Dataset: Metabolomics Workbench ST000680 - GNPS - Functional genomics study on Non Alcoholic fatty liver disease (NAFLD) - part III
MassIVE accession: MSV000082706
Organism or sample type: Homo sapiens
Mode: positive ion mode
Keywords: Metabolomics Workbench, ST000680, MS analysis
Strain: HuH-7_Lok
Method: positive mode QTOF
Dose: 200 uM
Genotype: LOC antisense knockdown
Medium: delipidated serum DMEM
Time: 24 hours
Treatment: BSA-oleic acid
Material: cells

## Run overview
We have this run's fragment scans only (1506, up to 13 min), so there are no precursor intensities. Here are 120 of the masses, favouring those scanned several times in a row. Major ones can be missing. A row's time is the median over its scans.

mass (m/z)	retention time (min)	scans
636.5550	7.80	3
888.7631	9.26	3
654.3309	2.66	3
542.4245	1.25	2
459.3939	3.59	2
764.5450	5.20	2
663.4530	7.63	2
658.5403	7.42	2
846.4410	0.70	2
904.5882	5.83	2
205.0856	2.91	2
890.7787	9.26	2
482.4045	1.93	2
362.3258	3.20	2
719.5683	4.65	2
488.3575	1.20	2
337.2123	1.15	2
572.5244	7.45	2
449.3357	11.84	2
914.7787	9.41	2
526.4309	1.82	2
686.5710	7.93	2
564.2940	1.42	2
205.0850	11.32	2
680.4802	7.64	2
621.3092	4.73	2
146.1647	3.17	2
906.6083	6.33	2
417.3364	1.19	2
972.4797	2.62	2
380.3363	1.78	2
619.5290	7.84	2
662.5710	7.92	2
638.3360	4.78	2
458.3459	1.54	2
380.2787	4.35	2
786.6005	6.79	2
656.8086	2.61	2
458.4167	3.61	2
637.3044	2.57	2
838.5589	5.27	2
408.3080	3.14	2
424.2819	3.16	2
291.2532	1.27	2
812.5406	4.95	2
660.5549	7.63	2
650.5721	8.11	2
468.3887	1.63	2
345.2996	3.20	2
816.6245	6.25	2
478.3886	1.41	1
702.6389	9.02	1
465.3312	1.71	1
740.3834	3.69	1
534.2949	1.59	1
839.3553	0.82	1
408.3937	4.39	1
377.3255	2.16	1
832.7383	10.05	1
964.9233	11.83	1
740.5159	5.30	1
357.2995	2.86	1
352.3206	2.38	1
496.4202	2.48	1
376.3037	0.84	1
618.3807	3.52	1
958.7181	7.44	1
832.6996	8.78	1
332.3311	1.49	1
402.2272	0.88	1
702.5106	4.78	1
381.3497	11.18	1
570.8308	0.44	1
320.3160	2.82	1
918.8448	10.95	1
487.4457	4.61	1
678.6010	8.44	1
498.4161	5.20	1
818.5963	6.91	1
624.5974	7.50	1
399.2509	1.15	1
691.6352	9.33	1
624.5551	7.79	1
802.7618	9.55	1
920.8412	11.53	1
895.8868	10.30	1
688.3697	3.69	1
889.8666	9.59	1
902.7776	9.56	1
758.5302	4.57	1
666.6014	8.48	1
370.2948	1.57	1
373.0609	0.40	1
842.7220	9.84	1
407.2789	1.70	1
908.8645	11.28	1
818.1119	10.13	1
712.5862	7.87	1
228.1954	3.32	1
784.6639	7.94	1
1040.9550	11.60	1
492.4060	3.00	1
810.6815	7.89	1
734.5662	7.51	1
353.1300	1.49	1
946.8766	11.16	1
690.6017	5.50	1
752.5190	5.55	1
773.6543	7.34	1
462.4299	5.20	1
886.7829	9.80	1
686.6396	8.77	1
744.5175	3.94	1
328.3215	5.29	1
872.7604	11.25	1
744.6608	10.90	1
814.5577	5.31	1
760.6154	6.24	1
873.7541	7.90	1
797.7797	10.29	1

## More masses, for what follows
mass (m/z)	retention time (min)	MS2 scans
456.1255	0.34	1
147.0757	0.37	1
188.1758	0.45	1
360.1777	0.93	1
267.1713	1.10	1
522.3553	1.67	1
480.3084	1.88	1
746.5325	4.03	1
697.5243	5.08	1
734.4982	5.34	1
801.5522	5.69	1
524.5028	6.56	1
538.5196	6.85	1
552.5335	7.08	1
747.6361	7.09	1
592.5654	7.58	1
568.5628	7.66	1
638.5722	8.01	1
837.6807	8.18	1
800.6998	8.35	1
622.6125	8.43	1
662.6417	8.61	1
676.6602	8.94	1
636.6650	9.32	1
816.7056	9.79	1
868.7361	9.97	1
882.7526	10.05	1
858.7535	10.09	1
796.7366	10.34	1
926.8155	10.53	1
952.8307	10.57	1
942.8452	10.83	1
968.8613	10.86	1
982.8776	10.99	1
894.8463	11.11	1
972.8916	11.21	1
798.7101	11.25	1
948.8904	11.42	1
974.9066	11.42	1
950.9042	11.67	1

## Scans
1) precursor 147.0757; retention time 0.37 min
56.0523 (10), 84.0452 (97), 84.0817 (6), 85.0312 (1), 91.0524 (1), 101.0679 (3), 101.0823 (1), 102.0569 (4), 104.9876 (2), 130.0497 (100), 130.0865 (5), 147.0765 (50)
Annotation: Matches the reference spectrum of Glutamine. Formula C5H10N2O3, ion [M+H]+, structure N=C(O)CCC(N)C(=O)O. (Carboxylic acids and derivatives).
Annotated peaks: 84.0452: C4H6NO+ loss of CH5NO2; 130.0497: C5H8NO3+ loss of NH3; 147.0765: C5H11N2O3+ (precursor)

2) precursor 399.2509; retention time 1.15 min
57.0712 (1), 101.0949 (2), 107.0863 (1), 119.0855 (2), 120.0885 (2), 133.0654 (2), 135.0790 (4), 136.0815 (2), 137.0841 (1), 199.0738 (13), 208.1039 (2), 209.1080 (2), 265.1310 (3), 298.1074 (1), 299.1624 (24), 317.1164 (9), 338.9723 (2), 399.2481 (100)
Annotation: [M+H]+ of C18H39O7P, probably Tri(butoxyethyl)phosphate, CCCCOCCOP(=O)(OCCOCCCC)OCCOCCCC. Estimated probability 0.82. Likely class: Organic phosphoric acids and derivatives.
Chance of each structure for C18H39O7P [M+H]+: 0.82 Tri(butoxyethyl)phosphate, CCCCOCCOP(=O)(OCCOCCCC)OCCOCCCC; 0.18 something else
Annotated peaks: 107.0863: C8H11+; 119.0855: C9H11+; 133.0654: C9H9O+; 299.1624: C12H28O6P+ (*OP(=O)(OCCOCCCC)OCCOCCCC); 399.2481: C18H40O7P+ (precursor)

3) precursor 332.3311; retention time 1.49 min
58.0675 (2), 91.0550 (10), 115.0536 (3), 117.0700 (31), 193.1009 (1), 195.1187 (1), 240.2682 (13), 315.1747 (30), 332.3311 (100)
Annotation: [M]+ of C23H42N: Benzyl-dimethyl-tetradecylammonium, CCCCCCCCCCCCCC[N+](C)(C)Cc1ccccc1, or an isomer much like it. Estimated probability 0.91. Likely class: Benzene and substituted derivatives.
Annotated peaks: 91.0550: C7H7+; 117.0700: C9H9+; 240.2682: C16H34N+ loss of C7H8; 332.3311: C23H42N+ (precursor)

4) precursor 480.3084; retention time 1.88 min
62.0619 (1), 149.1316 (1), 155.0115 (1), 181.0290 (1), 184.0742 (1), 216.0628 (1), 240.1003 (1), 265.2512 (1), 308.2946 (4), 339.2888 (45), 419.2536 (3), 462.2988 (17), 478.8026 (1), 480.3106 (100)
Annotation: [M+H]+ of LPE 18:1, C23H46NO7P (rule-based lipid annotation).
Annotated peaks: 308.2946: C20H38NO+; 339.2888: C21H39O3+; 419.2536: C21H40O6P+ loss of C2H7NO; 462.2988: C23H45NO6P+ loss of H2O; 480.3106: C23H47NO7P+ (precursor)

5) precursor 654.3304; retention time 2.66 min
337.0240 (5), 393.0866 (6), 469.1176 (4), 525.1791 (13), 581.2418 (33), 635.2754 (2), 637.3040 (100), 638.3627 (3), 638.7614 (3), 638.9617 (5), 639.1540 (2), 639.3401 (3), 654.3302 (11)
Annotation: Tentatively CC(C)(C)c1ccc(OP2(=O)OCC3(CO2)COP(=O)(Oc2ccc(C(C)(C)C)cc2C(C)(C)C)OC3)c(C(C)(C)C)c1 (C33H50O8P2, [M+NH4]+). Estimated probability 0.63.
Chance of each structure for C33H50O8P2 [M+NH4]+: 0.63 CC(C)(C)c1ccc(OP2(=O)OCC3(CO2)COP(=O)(Oc2ccc(C(C)(C)C)cc2C(C)(C)C)OC3)c(C(C)(C)C)c1; 0.37 something else
Annotated peaks: 393.0866: C15H23O8P2+; 469.1176: C21H27O8P2+; 525.1791: C25H35O8P2+; 581.2418: C29H43O8P2+ loss of C4H11N; 637.3040: C33H51O8P2+ loss of NH3; 654.3302: C33H54NO8P2+ (precursor)

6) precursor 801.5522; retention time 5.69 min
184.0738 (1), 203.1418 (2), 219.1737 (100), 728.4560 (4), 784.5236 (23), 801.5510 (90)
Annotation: Tentatively Irganox 3114, CC(C)(C)c1cc(Cn2c(=O)n(Cc3cc(C(C)(C)C)c(O)c(C(C)(C)C)c3)c(=O)n(Cc3cc(C(C)(C)C)c(O)c(C(C)(C)C)c3)c2=O)cc(C(C)(C)C)c1O (C48H69N3O6, [M+NH4]+). Estimated probability 0.65. Likely class: Benzene and substituted derivatives.
Chance of each structure for C48H69N3O6 [M+NH4]+: 0.65 Irganox 3114, CC(C)(C)c1cc(Cn2c(=O)n(Cc3cc(C(C)(C)C)c(O)c(C(C)(C)C)c3)c(=O)n(Cc3cc(C(C)(C)C)c(O)c(C(C)(C)C)c3)c2=O)cc(C(C)(C)C)c1O; 0.35 something else
Annotated peaks: 219.1737: C15H23O+; 784.5236: C48H70N3O6+ loss of NH3; 801.5510: C48H73N4O6+ (precursor)

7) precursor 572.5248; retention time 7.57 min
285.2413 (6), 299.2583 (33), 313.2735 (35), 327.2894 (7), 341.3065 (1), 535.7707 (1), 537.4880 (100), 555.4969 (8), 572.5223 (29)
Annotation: DG 15:0_16:0, C34H66O5, [M+NH4]+; diacylglycerol by its class-specific fragments. The spectrum gives chain length, not branching or attachment site.
Annotated peaks: 285.2413: C17H33O3+; 299.2583: C18H35O3+; 313.2735: C19H37O3+; 327.2894: C20H39O3+; 537.4880: C34H65O4+ loss of H2O + NH3; 555.4969: C34H67O5+ loss of NH3; 572.5223: C34H70NO5+ (precursor)

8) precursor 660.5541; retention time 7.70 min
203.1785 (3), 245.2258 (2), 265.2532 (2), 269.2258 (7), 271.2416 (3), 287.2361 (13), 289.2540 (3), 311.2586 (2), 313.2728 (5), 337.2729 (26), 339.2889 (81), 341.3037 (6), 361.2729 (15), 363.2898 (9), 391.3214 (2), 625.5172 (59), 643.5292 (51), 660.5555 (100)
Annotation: diacylglycerol; DG 38:5; C41H70O5; [M+NH4]+. Sum composition; the individual chains are not resolved.
Annotated peaks: 203.1785: C15H23+; 269.2258: C20H29+; 287.2361: C20H31O+; 313.2728: C19H37O3+; 337.2729: C21H37O3+; 339.2889: C21H39O3+; 341.3037: C21H41O3+; 361.2729: C23H37O3+; 363.2898: C23H39O3+; 625.5172: C41H69O4+ loss of H2O + NH3; 643.5292: C41H71O5+ loss of NH3; 660.5555: C41H74NO5+ (precursor)

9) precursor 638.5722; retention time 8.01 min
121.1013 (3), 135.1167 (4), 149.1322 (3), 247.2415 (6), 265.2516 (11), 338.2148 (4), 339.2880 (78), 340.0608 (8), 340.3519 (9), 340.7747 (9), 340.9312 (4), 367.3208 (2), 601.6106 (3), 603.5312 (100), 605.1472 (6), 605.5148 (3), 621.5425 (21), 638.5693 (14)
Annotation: Lipid: DG 18:1_18:1 (C39H72O5, [M+NH4]+).
Annotated peaks: 247.2415: C18H31+; 265.2516: C18H33O+; 339.2880: C21H39O3+; 603.5312: C39H71O4+ loss of H2O + NH3; 621.5425: C39H73O5+ loss of NH3; 638.5693: C39H76NO5+ (precursor)

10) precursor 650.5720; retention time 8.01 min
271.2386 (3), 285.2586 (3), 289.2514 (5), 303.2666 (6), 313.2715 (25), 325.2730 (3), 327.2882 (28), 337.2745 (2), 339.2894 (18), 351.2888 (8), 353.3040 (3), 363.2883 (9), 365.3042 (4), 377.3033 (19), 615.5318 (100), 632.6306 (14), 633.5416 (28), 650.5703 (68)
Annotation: Lipid: DG 37:3 (C40H72O5, [M+NH4]+). Only the total of carbons and double bonds is known.
Annotated peaks: 289.2514: C20H33O+; 303.2666: C21H35O+; 313.2715: C19H37O3+; 327.2882: C20H39O3+; 339.2894: C21H39O3+; 351.2888: C22H39O3+; 363.2883: C23H39O3+; 377.3033: C24H41O3+; 615.5318: C40H71O4+ loss of H2O + NH3; 633.5416: C40H73O5+ loss of NH3; 650.5703: C40H76NO5+ (precursor)

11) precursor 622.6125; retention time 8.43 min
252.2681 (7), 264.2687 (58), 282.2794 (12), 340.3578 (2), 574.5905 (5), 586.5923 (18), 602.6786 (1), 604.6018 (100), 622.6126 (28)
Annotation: Level 3: Cer 18:1;O2/22:0 | C40H79NO3 | [M+H]+. Double-bond positions are not determined.
Annotated peaks: 252.2681: C17H34N+; 264.2687: C18H34N+; 282.2794: C18H36NO+; 574.5905: C39H76NO+ loss of CH4O2; 586.5923: C40H76NO+ loss of 2 H2O; 604.6018: C40H78NO2+ loss of H2O; 622.6126: C40H80NO3+ (precursor)

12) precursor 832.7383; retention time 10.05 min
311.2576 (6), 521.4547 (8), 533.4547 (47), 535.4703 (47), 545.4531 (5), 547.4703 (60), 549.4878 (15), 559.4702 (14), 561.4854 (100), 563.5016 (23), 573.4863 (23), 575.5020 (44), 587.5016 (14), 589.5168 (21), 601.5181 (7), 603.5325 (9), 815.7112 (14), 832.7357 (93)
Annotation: triacylglycerol; TG 49:3; C52H94O6; [M+NH4]+.
Annotated peaks: 311.2576: C19H35O3+; 521.4547: C33H61O4+; 533.4547: C34H61O4+; 535.4703: C34H63O4+; 545.4531: C35H61O4+; 547.4703: C35H63O4+; 549.4878: C35H65O4+; 559.4702: C36H63O4+; 561.4854: C36H65O4+; 563.5016: C36H67O4+; 573.4863: C37H65O4+; 575.5020: C37H67O4+; 587.5016: C38H67O4+; 589.5168: C38H69O4+; 601.5181: C39H69O4+; 603.5325: C39H71O4+; 815.7112: C52H95O6+ loss of NH3; 832.7357: C52H98NO6+ (precursor)

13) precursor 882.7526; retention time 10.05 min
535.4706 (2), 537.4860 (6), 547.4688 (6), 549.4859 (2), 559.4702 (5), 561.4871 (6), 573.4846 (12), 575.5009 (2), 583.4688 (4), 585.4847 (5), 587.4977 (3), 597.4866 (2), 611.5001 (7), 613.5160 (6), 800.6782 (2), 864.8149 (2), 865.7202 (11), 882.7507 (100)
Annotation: Level 3: TG 53:6 | C56H96O6 | [M+NH4]+.
Annotated peaks: 535.4706: C34H63O4+; 537.4860: C34H65O4+; 547.4688: C35H63O4+; 549.4859: C35H65O4+; 559.4702: C36H63O4+; 561.4871: C36H65O4+; 573.4846: C37H65O4+; 575.5009: C37H67O4+; 583.4688: C38H63O4+; 585.4847: C38H65O4+; 597.4866: C39H65O4+; 611.5001: C40H67O4+; 613.5160: C40H69O4+; 800.6782: C50H90NO6+ loss of C6H10; 882.7507: C56H100NO6+ (precursor)

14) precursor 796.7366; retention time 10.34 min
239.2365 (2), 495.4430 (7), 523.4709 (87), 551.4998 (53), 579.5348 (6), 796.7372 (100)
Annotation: triacylglycerol; TG 46:0; C49H94O6; [M+NH4]+. Sum composition; the individual chains are not resolved.
Annotated peaks: 495.4430: C31H59O4+; 523.4709: C33H63O4+; 551.4998: C35H67O4+; 579.5348: C37H71O4+; 796.7372: C49H98NO6+ (precursor)

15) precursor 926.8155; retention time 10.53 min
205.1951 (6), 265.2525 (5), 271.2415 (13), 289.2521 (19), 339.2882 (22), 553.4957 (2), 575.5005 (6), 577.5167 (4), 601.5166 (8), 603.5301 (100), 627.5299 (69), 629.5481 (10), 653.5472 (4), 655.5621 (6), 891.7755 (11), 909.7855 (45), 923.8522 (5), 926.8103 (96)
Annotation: Level 3: TG 56:5 | C59H104O6 | [M+NH4]+.
Annotated peaks: 205.1951: C15H25+; 265.2525: C18H33O+; 271.2415: C20H31+; 289.2521: C20H33O+; 339.2882: C21H39O3+; 575.5005: C37H67O4+; 577.5167: C37H69O4+; 601.5166: C39H69O4+; 603.5301: C39H71O4+; 627.5299: C41H71O4+; 629.5481: C41H73O4+; 653.5472: C43H73O4+; 655.5621: C43H75O4+; 891.7755: C59H103O5+ loss of H2O + NH3; 909.7855: C59H105O6+ loss of NH3; 926.8103: C59H108NO6+ (precursor)

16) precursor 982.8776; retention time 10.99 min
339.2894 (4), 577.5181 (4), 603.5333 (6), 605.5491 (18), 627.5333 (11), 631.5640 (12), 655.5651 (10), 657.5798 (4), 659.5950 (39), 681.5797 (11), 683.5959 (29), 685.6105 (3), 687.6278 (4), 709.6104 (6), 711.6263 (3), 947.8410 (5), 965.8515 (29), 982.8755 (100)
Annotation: [M+NH4]+ of TG 60:5, C63H112O6 (rule-based lipid annotation).
Annotated peaks: 339.2894: C21H39O3+; 577.5181: C37H69O4+; 603.5333: C39H71O4+; 605.5491: C39H73O4+; 627.5333: C41H71O4+; 631.5640: C41H75O4+; 655.5651: C43H75O4+; 657.5798: C43H77O4+; 659.5950: C43H79O4+; 681.5797: C45H77O4+; 683.5959: C45H79O4+; 685.6105: C45H81O4+; 687.6278: C45H83O4+; 709.6104: C47H81O4+; 711.6263: C47H83O4+; 947.8410: C63H111O5+ loss of H2O + NH3; 965.8515: C63H113O6+ loss of NH3; 982.8755: C63H116NO6+ (precursor)

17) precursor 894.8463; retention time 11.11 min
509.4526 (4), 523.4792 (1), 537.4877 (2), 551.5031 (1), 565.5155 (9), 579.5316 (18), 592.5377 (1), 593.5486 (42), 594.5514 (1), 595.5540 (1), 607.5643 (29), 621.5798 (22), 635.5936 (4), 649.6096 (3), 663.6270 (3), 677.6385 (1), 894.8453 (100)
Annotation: Lipid: TG 53:0 (C56H108O6, [M+NH4]+).
Annotated peaks: 509.4526: C32H61O4+; 537.4877: C34H65O4+; 565.5155: C36H69O4+; 579.5316: C37H71O4+; 593.5486: C38H73O4+; 607.5643: C39H75O4+; 621.5798: C40H77O4+; 635.5936: C41H79O4+; 649.6096: C42H81O4+; 663.6270: C43H83O4+; 894.8453: C56H112NO6+ (precursor)

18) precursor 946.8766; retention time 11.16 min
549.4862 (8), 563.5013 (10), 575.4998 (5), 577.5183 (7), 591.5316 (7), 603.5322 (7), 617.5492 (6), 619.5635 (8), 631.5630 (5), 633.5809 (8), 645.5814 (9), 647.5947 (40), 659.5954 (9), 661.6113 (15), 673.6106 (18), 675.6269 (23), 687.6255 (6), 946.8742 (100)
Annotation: [M+NH4]+ of TG 57:2, C60H112O6 (rule-based lipid annotation).
Annotated peaks: 549.4862: C35H65O4+; 563.5013: C36H67O4+; 575.4998: C37H67O4+; 577.5183: C37H69O4+; 591.5316: C38H71O4+; 603.5322: C39H71O4+; 617.5492: C40H73O4+; 619.5635: C40H75O4+; 631.5630: C41H75O4+; 633.5809: C41H77O4+; 645.5814: C42H77O4+; 647.5947: C42H79O4+; 659.5954: C43H79O4+; 661.6113: C43H81O4+; 673.6106: C44H81O4+; 675.6269: C44H83O4+; 687.6255: C45H83O4+; 946.8742: C60H116NO6+ (precursor)

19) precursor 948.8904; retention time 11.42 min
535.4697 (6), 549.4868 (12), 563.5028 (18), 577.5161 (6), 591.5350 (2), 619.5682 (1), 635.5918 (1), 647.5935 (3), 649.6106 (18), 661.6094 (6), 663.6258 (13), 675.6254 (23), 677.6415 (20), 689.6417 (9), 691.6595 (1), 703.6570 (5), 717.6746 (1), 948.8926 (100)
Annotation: [M+NH4]+ of TG 57:1, C60H114O6 (rule-based lipid annotation). Sum composition; the individual chains are not resolved.
Annotated peaks: 535.4697: C34H63O4+; 549.4868: C35H65O4+; 563.5028: C36H67O4+; 577.5161: C37H69O4+; 591.5350: C38H71O4+; 647.5935: C42H79O4+; 649.6106: C42H81O4+; 661.6094: C43H81O4+; 663.6258: C43H83O4+; 675.6254: C44H83O4+; 677.6415: C44H85O4+; 689.6417: C45H85O4+; 691.6595: C45H87O4+; 703.6570: C46H87O4+; 717.6746: C47H89O4+; 948.8926: C60H118NO6+ (precursor)

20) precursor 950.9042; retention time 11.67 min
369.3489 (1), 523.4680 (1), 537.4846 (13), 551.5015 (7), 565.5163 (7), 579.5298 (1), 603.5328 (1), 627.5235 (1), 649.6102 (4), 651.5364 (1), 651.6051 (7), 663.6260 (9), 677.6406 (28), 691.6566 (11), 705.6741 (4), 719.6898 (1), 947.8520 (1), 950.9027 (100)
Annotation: Level 3: TG 57:0 | C60H116O6 | [M+NH4]+.
Annotated peaks: 369.3489: C27H45+; 537.4846: C34H65O4+; 551.5015: C35H67O4+; 565.5163: C36H69O4+; 649.6102: C42H81O4+; 663.6260: C43H83O4+; 677.6406: C44H85O4+; 691.6566: C45H87O4+; 705.6741: C46H89O4+; 950.9027: C60H120NO6+ (precursor)

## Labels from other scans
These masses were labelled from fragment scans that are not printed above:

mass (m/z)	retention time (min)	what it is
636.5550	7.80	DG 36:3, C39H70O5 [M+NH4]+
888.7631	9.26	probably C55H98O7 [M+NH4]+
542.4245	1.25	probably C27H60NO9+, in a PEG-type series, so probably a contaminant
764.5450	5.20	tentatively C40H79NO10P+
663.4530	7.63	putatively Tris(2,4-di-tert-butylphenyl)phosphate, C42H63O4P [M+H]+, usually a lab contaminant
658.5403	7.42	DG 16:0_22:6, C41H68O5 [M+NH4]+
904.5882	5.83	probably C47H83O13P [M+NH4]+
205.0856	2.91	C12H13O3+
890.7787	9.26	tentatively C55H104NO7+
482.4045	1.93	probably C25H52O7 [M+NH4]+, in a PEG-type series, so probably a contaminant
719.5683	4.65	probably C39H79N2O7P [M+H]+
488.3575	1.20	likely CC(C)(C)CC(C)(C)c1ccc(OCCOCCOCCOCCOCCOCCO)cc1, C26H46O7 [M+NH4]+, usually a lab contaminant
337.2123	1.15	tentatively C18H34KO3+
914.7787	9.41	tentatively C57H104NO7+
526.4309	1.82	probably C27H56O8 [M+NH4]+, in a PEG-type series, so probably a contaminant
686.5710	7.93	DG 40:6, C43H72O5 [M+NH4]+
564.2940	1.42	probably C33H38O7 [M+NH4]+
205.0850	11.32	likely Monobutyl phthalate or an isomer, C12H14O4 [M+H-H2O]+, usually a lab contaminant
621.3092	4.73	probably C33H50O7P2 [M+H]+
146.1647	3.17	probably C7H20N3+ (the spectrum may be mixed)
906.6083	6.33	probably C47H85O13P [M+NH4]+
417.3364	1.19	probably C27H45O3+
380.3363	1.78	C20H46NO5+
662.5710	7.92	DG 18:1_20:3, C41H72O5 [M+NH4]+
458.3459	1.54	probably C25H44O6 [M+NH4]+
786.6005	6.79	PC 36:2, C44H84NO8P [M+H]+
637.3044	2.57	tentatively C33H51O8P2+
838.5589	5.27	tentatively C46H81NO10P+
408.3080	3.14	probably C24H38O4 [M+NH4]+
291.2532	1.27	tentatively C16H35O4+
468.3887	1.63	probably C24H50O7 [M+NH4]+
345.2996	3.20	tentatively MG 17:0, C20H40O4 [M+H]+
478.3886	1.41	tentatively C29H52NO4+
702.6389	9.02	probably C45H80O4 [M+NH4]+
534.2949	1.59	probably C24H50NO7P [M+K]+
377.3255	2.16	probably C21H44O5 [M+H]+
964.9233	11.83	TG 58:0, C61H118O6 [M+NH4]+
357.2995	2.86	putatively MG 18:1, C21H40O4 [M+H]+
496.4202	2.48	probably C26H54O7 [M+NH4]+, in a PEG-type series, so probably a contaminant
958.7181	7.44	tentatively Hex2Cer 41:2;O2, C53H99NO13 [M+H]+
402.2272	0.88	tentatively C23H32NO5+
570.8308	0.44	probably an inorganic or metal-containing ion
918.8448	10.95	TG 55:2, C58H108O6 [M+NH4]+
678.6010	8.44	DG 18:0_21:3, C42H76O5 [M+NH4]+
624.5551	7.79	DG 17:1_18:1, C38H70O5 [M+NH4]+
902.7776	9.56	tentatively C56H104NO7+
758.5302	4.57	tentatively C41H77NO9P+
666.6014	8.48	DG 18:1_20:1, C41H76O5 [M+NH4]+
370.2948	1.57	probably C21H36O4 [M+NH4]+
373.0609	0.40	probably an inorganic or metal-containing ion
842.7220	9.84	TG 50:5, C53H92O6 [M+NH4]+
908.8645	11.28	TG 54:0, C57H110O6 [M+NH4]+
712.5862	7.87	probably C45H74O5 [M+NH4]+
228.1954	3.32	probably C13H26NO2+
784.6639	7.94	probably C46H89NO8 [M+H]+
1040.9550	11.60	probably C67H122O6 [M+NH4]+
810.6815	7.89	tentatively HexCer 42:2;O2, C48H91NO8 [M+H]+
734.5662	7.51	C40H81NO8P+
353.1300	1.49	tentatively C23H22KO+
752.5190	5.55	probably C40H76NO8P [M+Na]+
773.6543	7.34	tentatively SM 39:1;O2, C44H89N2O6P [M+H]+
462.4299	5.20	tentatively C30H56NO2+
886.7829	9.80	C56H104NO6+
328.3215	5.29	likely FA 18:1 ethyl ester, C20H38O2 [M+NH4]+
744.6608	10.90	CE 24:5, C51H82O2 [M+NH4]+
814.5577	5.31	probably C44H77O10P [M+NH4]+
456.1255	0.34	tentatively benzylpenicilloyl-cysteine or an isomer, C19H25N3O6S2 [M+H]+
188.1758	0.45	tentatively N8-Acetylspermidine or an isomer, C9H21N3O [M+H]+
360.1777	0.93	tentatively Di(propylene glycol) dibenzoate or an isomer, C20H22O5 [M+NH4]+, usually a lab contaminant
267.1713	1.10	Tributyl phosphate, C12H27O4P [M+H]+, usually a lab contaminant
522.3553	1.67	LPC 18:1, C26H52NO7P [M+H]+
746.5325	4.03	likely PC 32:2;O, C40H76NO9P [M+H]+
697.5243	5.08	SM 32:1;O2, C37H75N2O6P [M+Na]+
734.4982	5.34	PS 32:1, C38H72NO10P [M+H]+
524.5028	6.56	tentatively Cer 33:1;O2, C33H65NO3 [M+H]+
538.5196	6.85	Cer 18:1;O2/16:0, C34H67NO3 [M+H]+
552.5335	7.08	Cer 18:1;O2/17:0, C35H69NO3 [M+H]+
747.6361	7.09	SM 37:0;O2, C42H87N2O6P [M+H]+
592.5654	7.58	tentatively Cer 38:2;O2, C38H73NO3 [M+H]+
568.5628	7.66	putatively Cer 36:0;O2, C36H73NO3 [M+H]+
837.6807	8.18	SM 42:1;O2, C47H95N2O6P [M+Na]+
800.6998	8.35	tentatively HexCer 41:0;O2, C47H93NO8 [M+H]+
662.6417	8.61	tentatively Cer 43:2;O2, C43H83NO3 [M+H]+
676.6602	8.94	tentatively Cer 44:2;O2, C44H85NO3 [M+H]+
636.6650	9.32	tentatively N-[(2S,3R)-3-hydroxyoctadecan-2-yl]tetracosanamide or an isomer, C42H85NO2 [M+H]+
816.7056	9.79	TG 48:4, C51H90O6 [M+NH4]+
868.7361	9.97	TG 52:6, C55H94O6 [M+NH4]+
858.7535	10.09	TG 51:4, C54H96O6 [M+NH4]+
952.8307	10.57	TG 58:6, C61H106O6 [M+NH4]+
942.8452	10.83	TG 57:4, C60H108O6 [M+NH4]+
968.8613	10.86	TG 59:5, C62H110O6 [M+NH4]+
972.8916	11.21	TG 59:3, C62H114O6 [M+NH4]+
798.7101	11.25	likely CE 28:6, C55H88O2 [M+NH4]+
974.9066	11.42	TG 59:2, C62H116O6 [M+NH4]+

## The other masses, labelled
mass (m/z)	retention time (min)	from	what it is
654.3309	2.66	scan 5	tentatively CC(C)(C)c1ccc(OP2(=O)OCC3(CO2)COP(=O)(Oc2ccc(C(C)(C)C)cc2C(C)(C)C)OC3)c(C(C)(C)C)c1, C33H50O8P2 [M+NH4]+, usually a lab contaminant
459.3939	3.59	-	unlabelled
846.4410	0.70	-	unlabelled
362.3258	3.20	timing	probably [M+NH4]+ of the molecule that gives 345.2996 (tentatively MG 17:0)
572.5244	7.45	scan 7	DG 15:0_16:0, C34H66O5 [M+NH4]+
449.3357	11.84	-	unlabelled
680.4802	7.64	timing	probably [M+NH4]+ of the molecule that gives 663.4530 (putatively Tris(2,4-di-tert-butylphenyl)phosphate), usually a lab contaminant
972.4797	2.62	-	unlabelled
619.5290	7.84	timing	probably [M+H]+ of the molecule that gives 636.5550 (DG 36:3)
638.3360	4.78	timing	probably [M+NH4]+ of the molecule that gives 621.3092 (C33H50O7P2)
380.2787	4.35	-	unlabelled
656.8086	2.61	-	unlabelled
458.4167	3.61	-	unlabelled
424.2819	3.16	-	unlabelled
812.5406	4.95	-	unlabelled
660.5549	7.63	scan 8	DG 38:5, C41H70O5 [M+NH4]+
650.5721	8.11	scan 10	DG 37:3, C40H72O5 [M+NH4]+
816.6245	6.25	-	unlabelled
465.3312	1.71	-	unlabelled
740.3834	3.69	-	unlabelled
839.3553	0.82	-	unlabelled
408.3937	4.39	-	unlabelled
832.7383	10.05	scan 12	TG 49:3, C52H94O6 [M+NH4]+
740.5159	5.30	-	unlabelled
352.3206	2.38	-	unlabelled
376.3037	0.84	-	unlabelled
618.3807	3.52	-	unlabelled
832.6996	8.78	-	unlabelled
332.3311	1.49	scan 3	Benzyl-dimethyl-tetradecylammonium or an isomer, C23H42N [M]+, usually a lab contaminant
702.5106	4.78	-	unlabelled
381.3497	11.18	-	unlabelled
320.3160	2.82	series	likely a PEG-type polymer or detergent, in a series with steps of C2H4O
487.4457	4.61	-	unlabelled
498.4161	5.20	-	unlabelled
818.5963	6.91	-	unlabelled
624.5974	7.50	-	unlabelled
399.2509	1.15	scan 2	likely Tri(butoxyethyl)phosphate, C18H39O7P [M+H]+, usually a lab contaminant
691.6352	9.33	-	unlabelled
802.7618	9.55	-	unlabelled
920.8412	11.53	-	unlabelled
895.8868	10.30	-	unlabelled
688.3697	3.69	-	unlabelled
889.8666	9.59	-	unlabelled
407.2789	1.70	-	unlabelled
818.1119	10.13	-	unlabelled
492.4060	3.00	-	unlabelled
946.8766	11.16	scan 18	TG 57:2, C60H112O6 [M+NH4]+
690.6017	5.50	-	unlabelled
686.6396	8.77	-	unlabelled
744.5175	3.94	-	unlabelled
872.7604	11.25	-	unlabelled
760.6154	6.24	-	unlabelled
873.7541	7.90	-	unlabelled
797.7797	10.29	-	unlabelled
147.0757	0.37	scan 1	putatively Glutamine, C5H10N2O3 [M+H]+
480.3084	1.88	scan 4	LPE 18:1, C23H46NO7P [M+H]+
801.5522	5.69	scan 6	tentatively Irganox 3114, C48H69N3O6 [M+NH4]+, usually a lab contaminant
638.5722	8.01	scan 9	DG 18:1_18:1, C39H72O5 [M+NH4]+
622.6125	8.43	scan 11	Cer 18:1;O2/22:0, C40H79NO3 [M+H]+
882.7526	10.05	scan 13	TG 53:6, C56H96O6 [M+NH4]+
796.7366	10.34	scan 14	TG 46:0, C49H94O6 [M+NH4]+
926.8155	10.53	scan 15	TG 56:5, C59H104O6 [M+NH4]+
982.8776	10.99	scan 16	TG 60:5, C63H112O6 [M+NH4]+
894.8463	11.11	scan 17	TG 53:0, C56H108O6 [M+NH4]+
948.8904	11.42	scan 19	TG 57:1, C60H114O6 [M+NH4]+
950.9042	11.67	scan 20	TG 57:0, C60H116O6 [M+NH4]+

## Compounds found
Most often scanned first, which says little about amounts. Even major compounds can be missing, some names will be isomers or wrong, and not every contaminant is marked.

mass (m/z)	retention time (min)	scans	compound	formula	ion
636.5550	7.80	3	DG 36:3	C39H70O5	[M+NH4]+
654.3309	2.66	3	tentatively CC(C)(C)c1ccc(OP2(=O)OCC3(CO2)COP(=O)(Oc2ccc(C(C)(C)C)cc2C(C)(C)C)OC3)c(C(C)(C)C)c1, usually a lab contaminant	C33H50O8P2	[M+NH4]+
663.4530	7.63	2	putatively Tris(2,4-di-tert-butylphenyl)phosphate, usually a lab contaminant	C42H63O4P	[M+H]+
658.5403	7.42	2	DG 16:0_22:6	C41H68O5	[M+NH4]+
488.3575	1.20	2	likely CC(C)(C)CC(C)(C)c1ccc(OCCOCCOCCOCCOCCOCCO)cc1, usually a lab contaminant	C26H46O7	[M+NH4]+
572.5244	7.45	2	DG 15:0_16:0	C34H66O5	[M+NH4]+
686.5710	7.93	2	DG 40:6	C43H72O5	[M+NH4]+
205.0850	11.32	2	likely Monobutyl phthalate or an isomer, usually a lab contaminant	C12H14O4	[M+H-H2O]+
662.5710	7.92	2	DG 18:1_20:3	C41H72O5	[M+NH4]+
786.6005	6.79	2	PC 36:2	C44H84NO8P	[M+H]+
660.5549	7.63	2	DG 38:5	C41H70O5	[M+NH4]+
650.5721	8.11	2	DG 37:3	C40H72O5	[M+NH4]+
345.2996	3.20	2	tentatively MG 17:0	C20H40O4	[M+H]+
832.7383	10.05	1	TG 49:3	C52H94O6	[M+NH4]+
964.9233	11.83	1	TG 58:0	C61H118O6	[M+NH4]+
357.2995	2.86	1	putatively MG 18:1	C21H40O4	[M+H]+
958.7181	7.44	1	tentatively Hex2Cer 41:2;O2	C53H99NO13	[M+H]+
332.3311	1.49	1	Benzyl-dimethyl-tetradecylammonium or an isomer, usually a lab contaminant	C23H42N	[M]+
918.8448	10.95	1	TG 55:2	C58H108O6	[M+NH4]+
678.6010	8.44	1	DG 18:0_21:3	C42H76O5	[M+NH4]+
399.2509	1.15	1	likely Tri(butoxyethyl)phosphate, usually a lab contaminant	C18H39O7P	[M+H]+
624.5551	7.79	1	DG 17:1_18:1	C38H70O5	[M+NH4]+
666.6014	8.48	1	DG 18:1_20:1	C41H76O5	[M+NH4]+
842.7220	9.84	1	TG 50:5	C53H92O6	[M+NH4]+
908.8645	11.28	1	TG 54:0	C57H110O6	[M+NH4]+
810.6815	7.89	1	tentatively HexCer 42:2;O2	C48H91NO8	[M+H]+
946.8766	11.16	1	TG 57:2	C60H112O6	[M+NH4]+
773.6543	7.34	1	tentatively SM 39:1;O2	C44H89N2O6P	[M+H]+
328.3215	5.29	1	likely FA 18:1 ethyl ester	C20H38O2	[M+NH4]+
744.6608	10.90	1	CE 24:5	C51H82O2	[M+NH4]+
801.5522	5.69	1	tentatively Irganox 3114, usually a lab contaminant	C48H69N3O6	[M+NH4]+
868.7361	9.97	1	TG 52:6	C55H94O6	[M+NH4]+
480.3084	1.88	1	LPE 18:1	C23H46NO7P	[M+H]+
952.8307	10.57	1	TG 58:6	C61H106O6	[M+NH4]+
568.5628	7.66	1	putatively Cer 36:0;O2	C36H73NO3	[M+H]+
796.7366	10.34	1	TG 46:0	C49H94O6	[M+NH4]+
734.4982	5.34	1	PS 32:1	C38H72NO10P	[M+H]+
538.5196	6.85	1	Cer 18:1;O2/16:0	C34H67NO3	[M+H]+
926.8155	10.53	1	TG 56:5	C59H104O6	[M+NH4]+
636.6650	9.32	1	tentatively N-[(2S,3R)-3-hydroxyoctadecan-2-yl]tetracosanamide or an isomer	C42H85NO2	[M+H]+
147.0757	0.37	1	putatively Glutamine	C5H10N2O3	[M+H]+
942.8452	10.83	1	TG 57:4	C60H108O6	[M+NH4]+
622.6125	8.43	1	Cer 18:1;O2/22:0	C40H79NO3	[M+H]+
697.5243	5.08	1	SM 32:1;O2	C37H75N2O6P	[M+Na]+
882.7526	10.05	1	TG 53:6	C56H96O6	[M+NH4]+
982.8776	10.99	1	TG 60:5	C63H112O6	[M+NH4]+
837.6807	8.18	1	SM 42:1;O2	C47H95N2O6P	[M+Na]+
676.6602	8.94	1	tentatively Cer 44:2;O2	C44H85NO3	[M+H]+
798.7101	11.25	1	likely CE 28:6	C55H88O2	[M+NH4]+
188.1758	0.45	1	tentatively N8-Acetylspermidine or an isomer	C9H21N3O	[M+H]+
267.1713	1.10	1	Tributyl phosphate, usually a lab contaminant	C12H27O4P	[M+H]+
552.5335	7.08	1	Cer 18:1;O2/17:0	C35H69NO3	[M+H]+
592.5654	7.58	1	tentatively Cer 38:2;O2	C38H73NO3	[M+H]+
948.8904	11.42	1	TG 57:1	C60H114O6	[M+NH4]+
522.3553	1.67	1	LPC 18:1	C26H52NO7P	[M+H]+
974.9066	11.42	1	TG 59:2	C62H116O6	[M+NH4]+
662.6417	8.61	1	tentatively Cer 43:2;O2	C43H83NO3	[M+H]+
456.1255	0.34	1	tentatively benzylpenicilloyl-cysteine or an isomer	C19H25N3O6S2	[M+H]+
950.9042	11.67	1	TG 57:0	C60H116O6	[M+NH4]+
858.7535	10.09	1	TG 51:4	C54H96O6	[M+NH4]+
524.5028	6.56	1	tentatively Cer 33:1;O2	C33H65NO3	[M+H]+
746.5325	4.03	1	likely PC 32:2;O	C40H76NO9P	[M+H]+
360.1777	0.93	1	tentatively Di(propylene glycol) dibenzoate or an isomer, usually a lab contaminant	C20H22O5	[M+NH4]+
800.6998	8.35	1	tentatively HexCer 41:0;O2	C47H93NO8	[M+H]+
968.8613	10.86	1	TG 59:5	C62H110O6	[M+NH4]+
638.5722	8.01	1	DG 18:1_18:1	C39H72O5	[M+NH4]+
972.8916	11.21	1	TG 59:3	C62H114O6	[M+NH4]+
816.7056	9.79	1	TG 48:4	C51H90O6	[M+NH4]+
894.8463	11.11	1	TG 53:0	C56H108O6	[M+NH4]+
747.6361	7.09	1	SM 37:0;O2	C42H87N2O6P	[M+H]+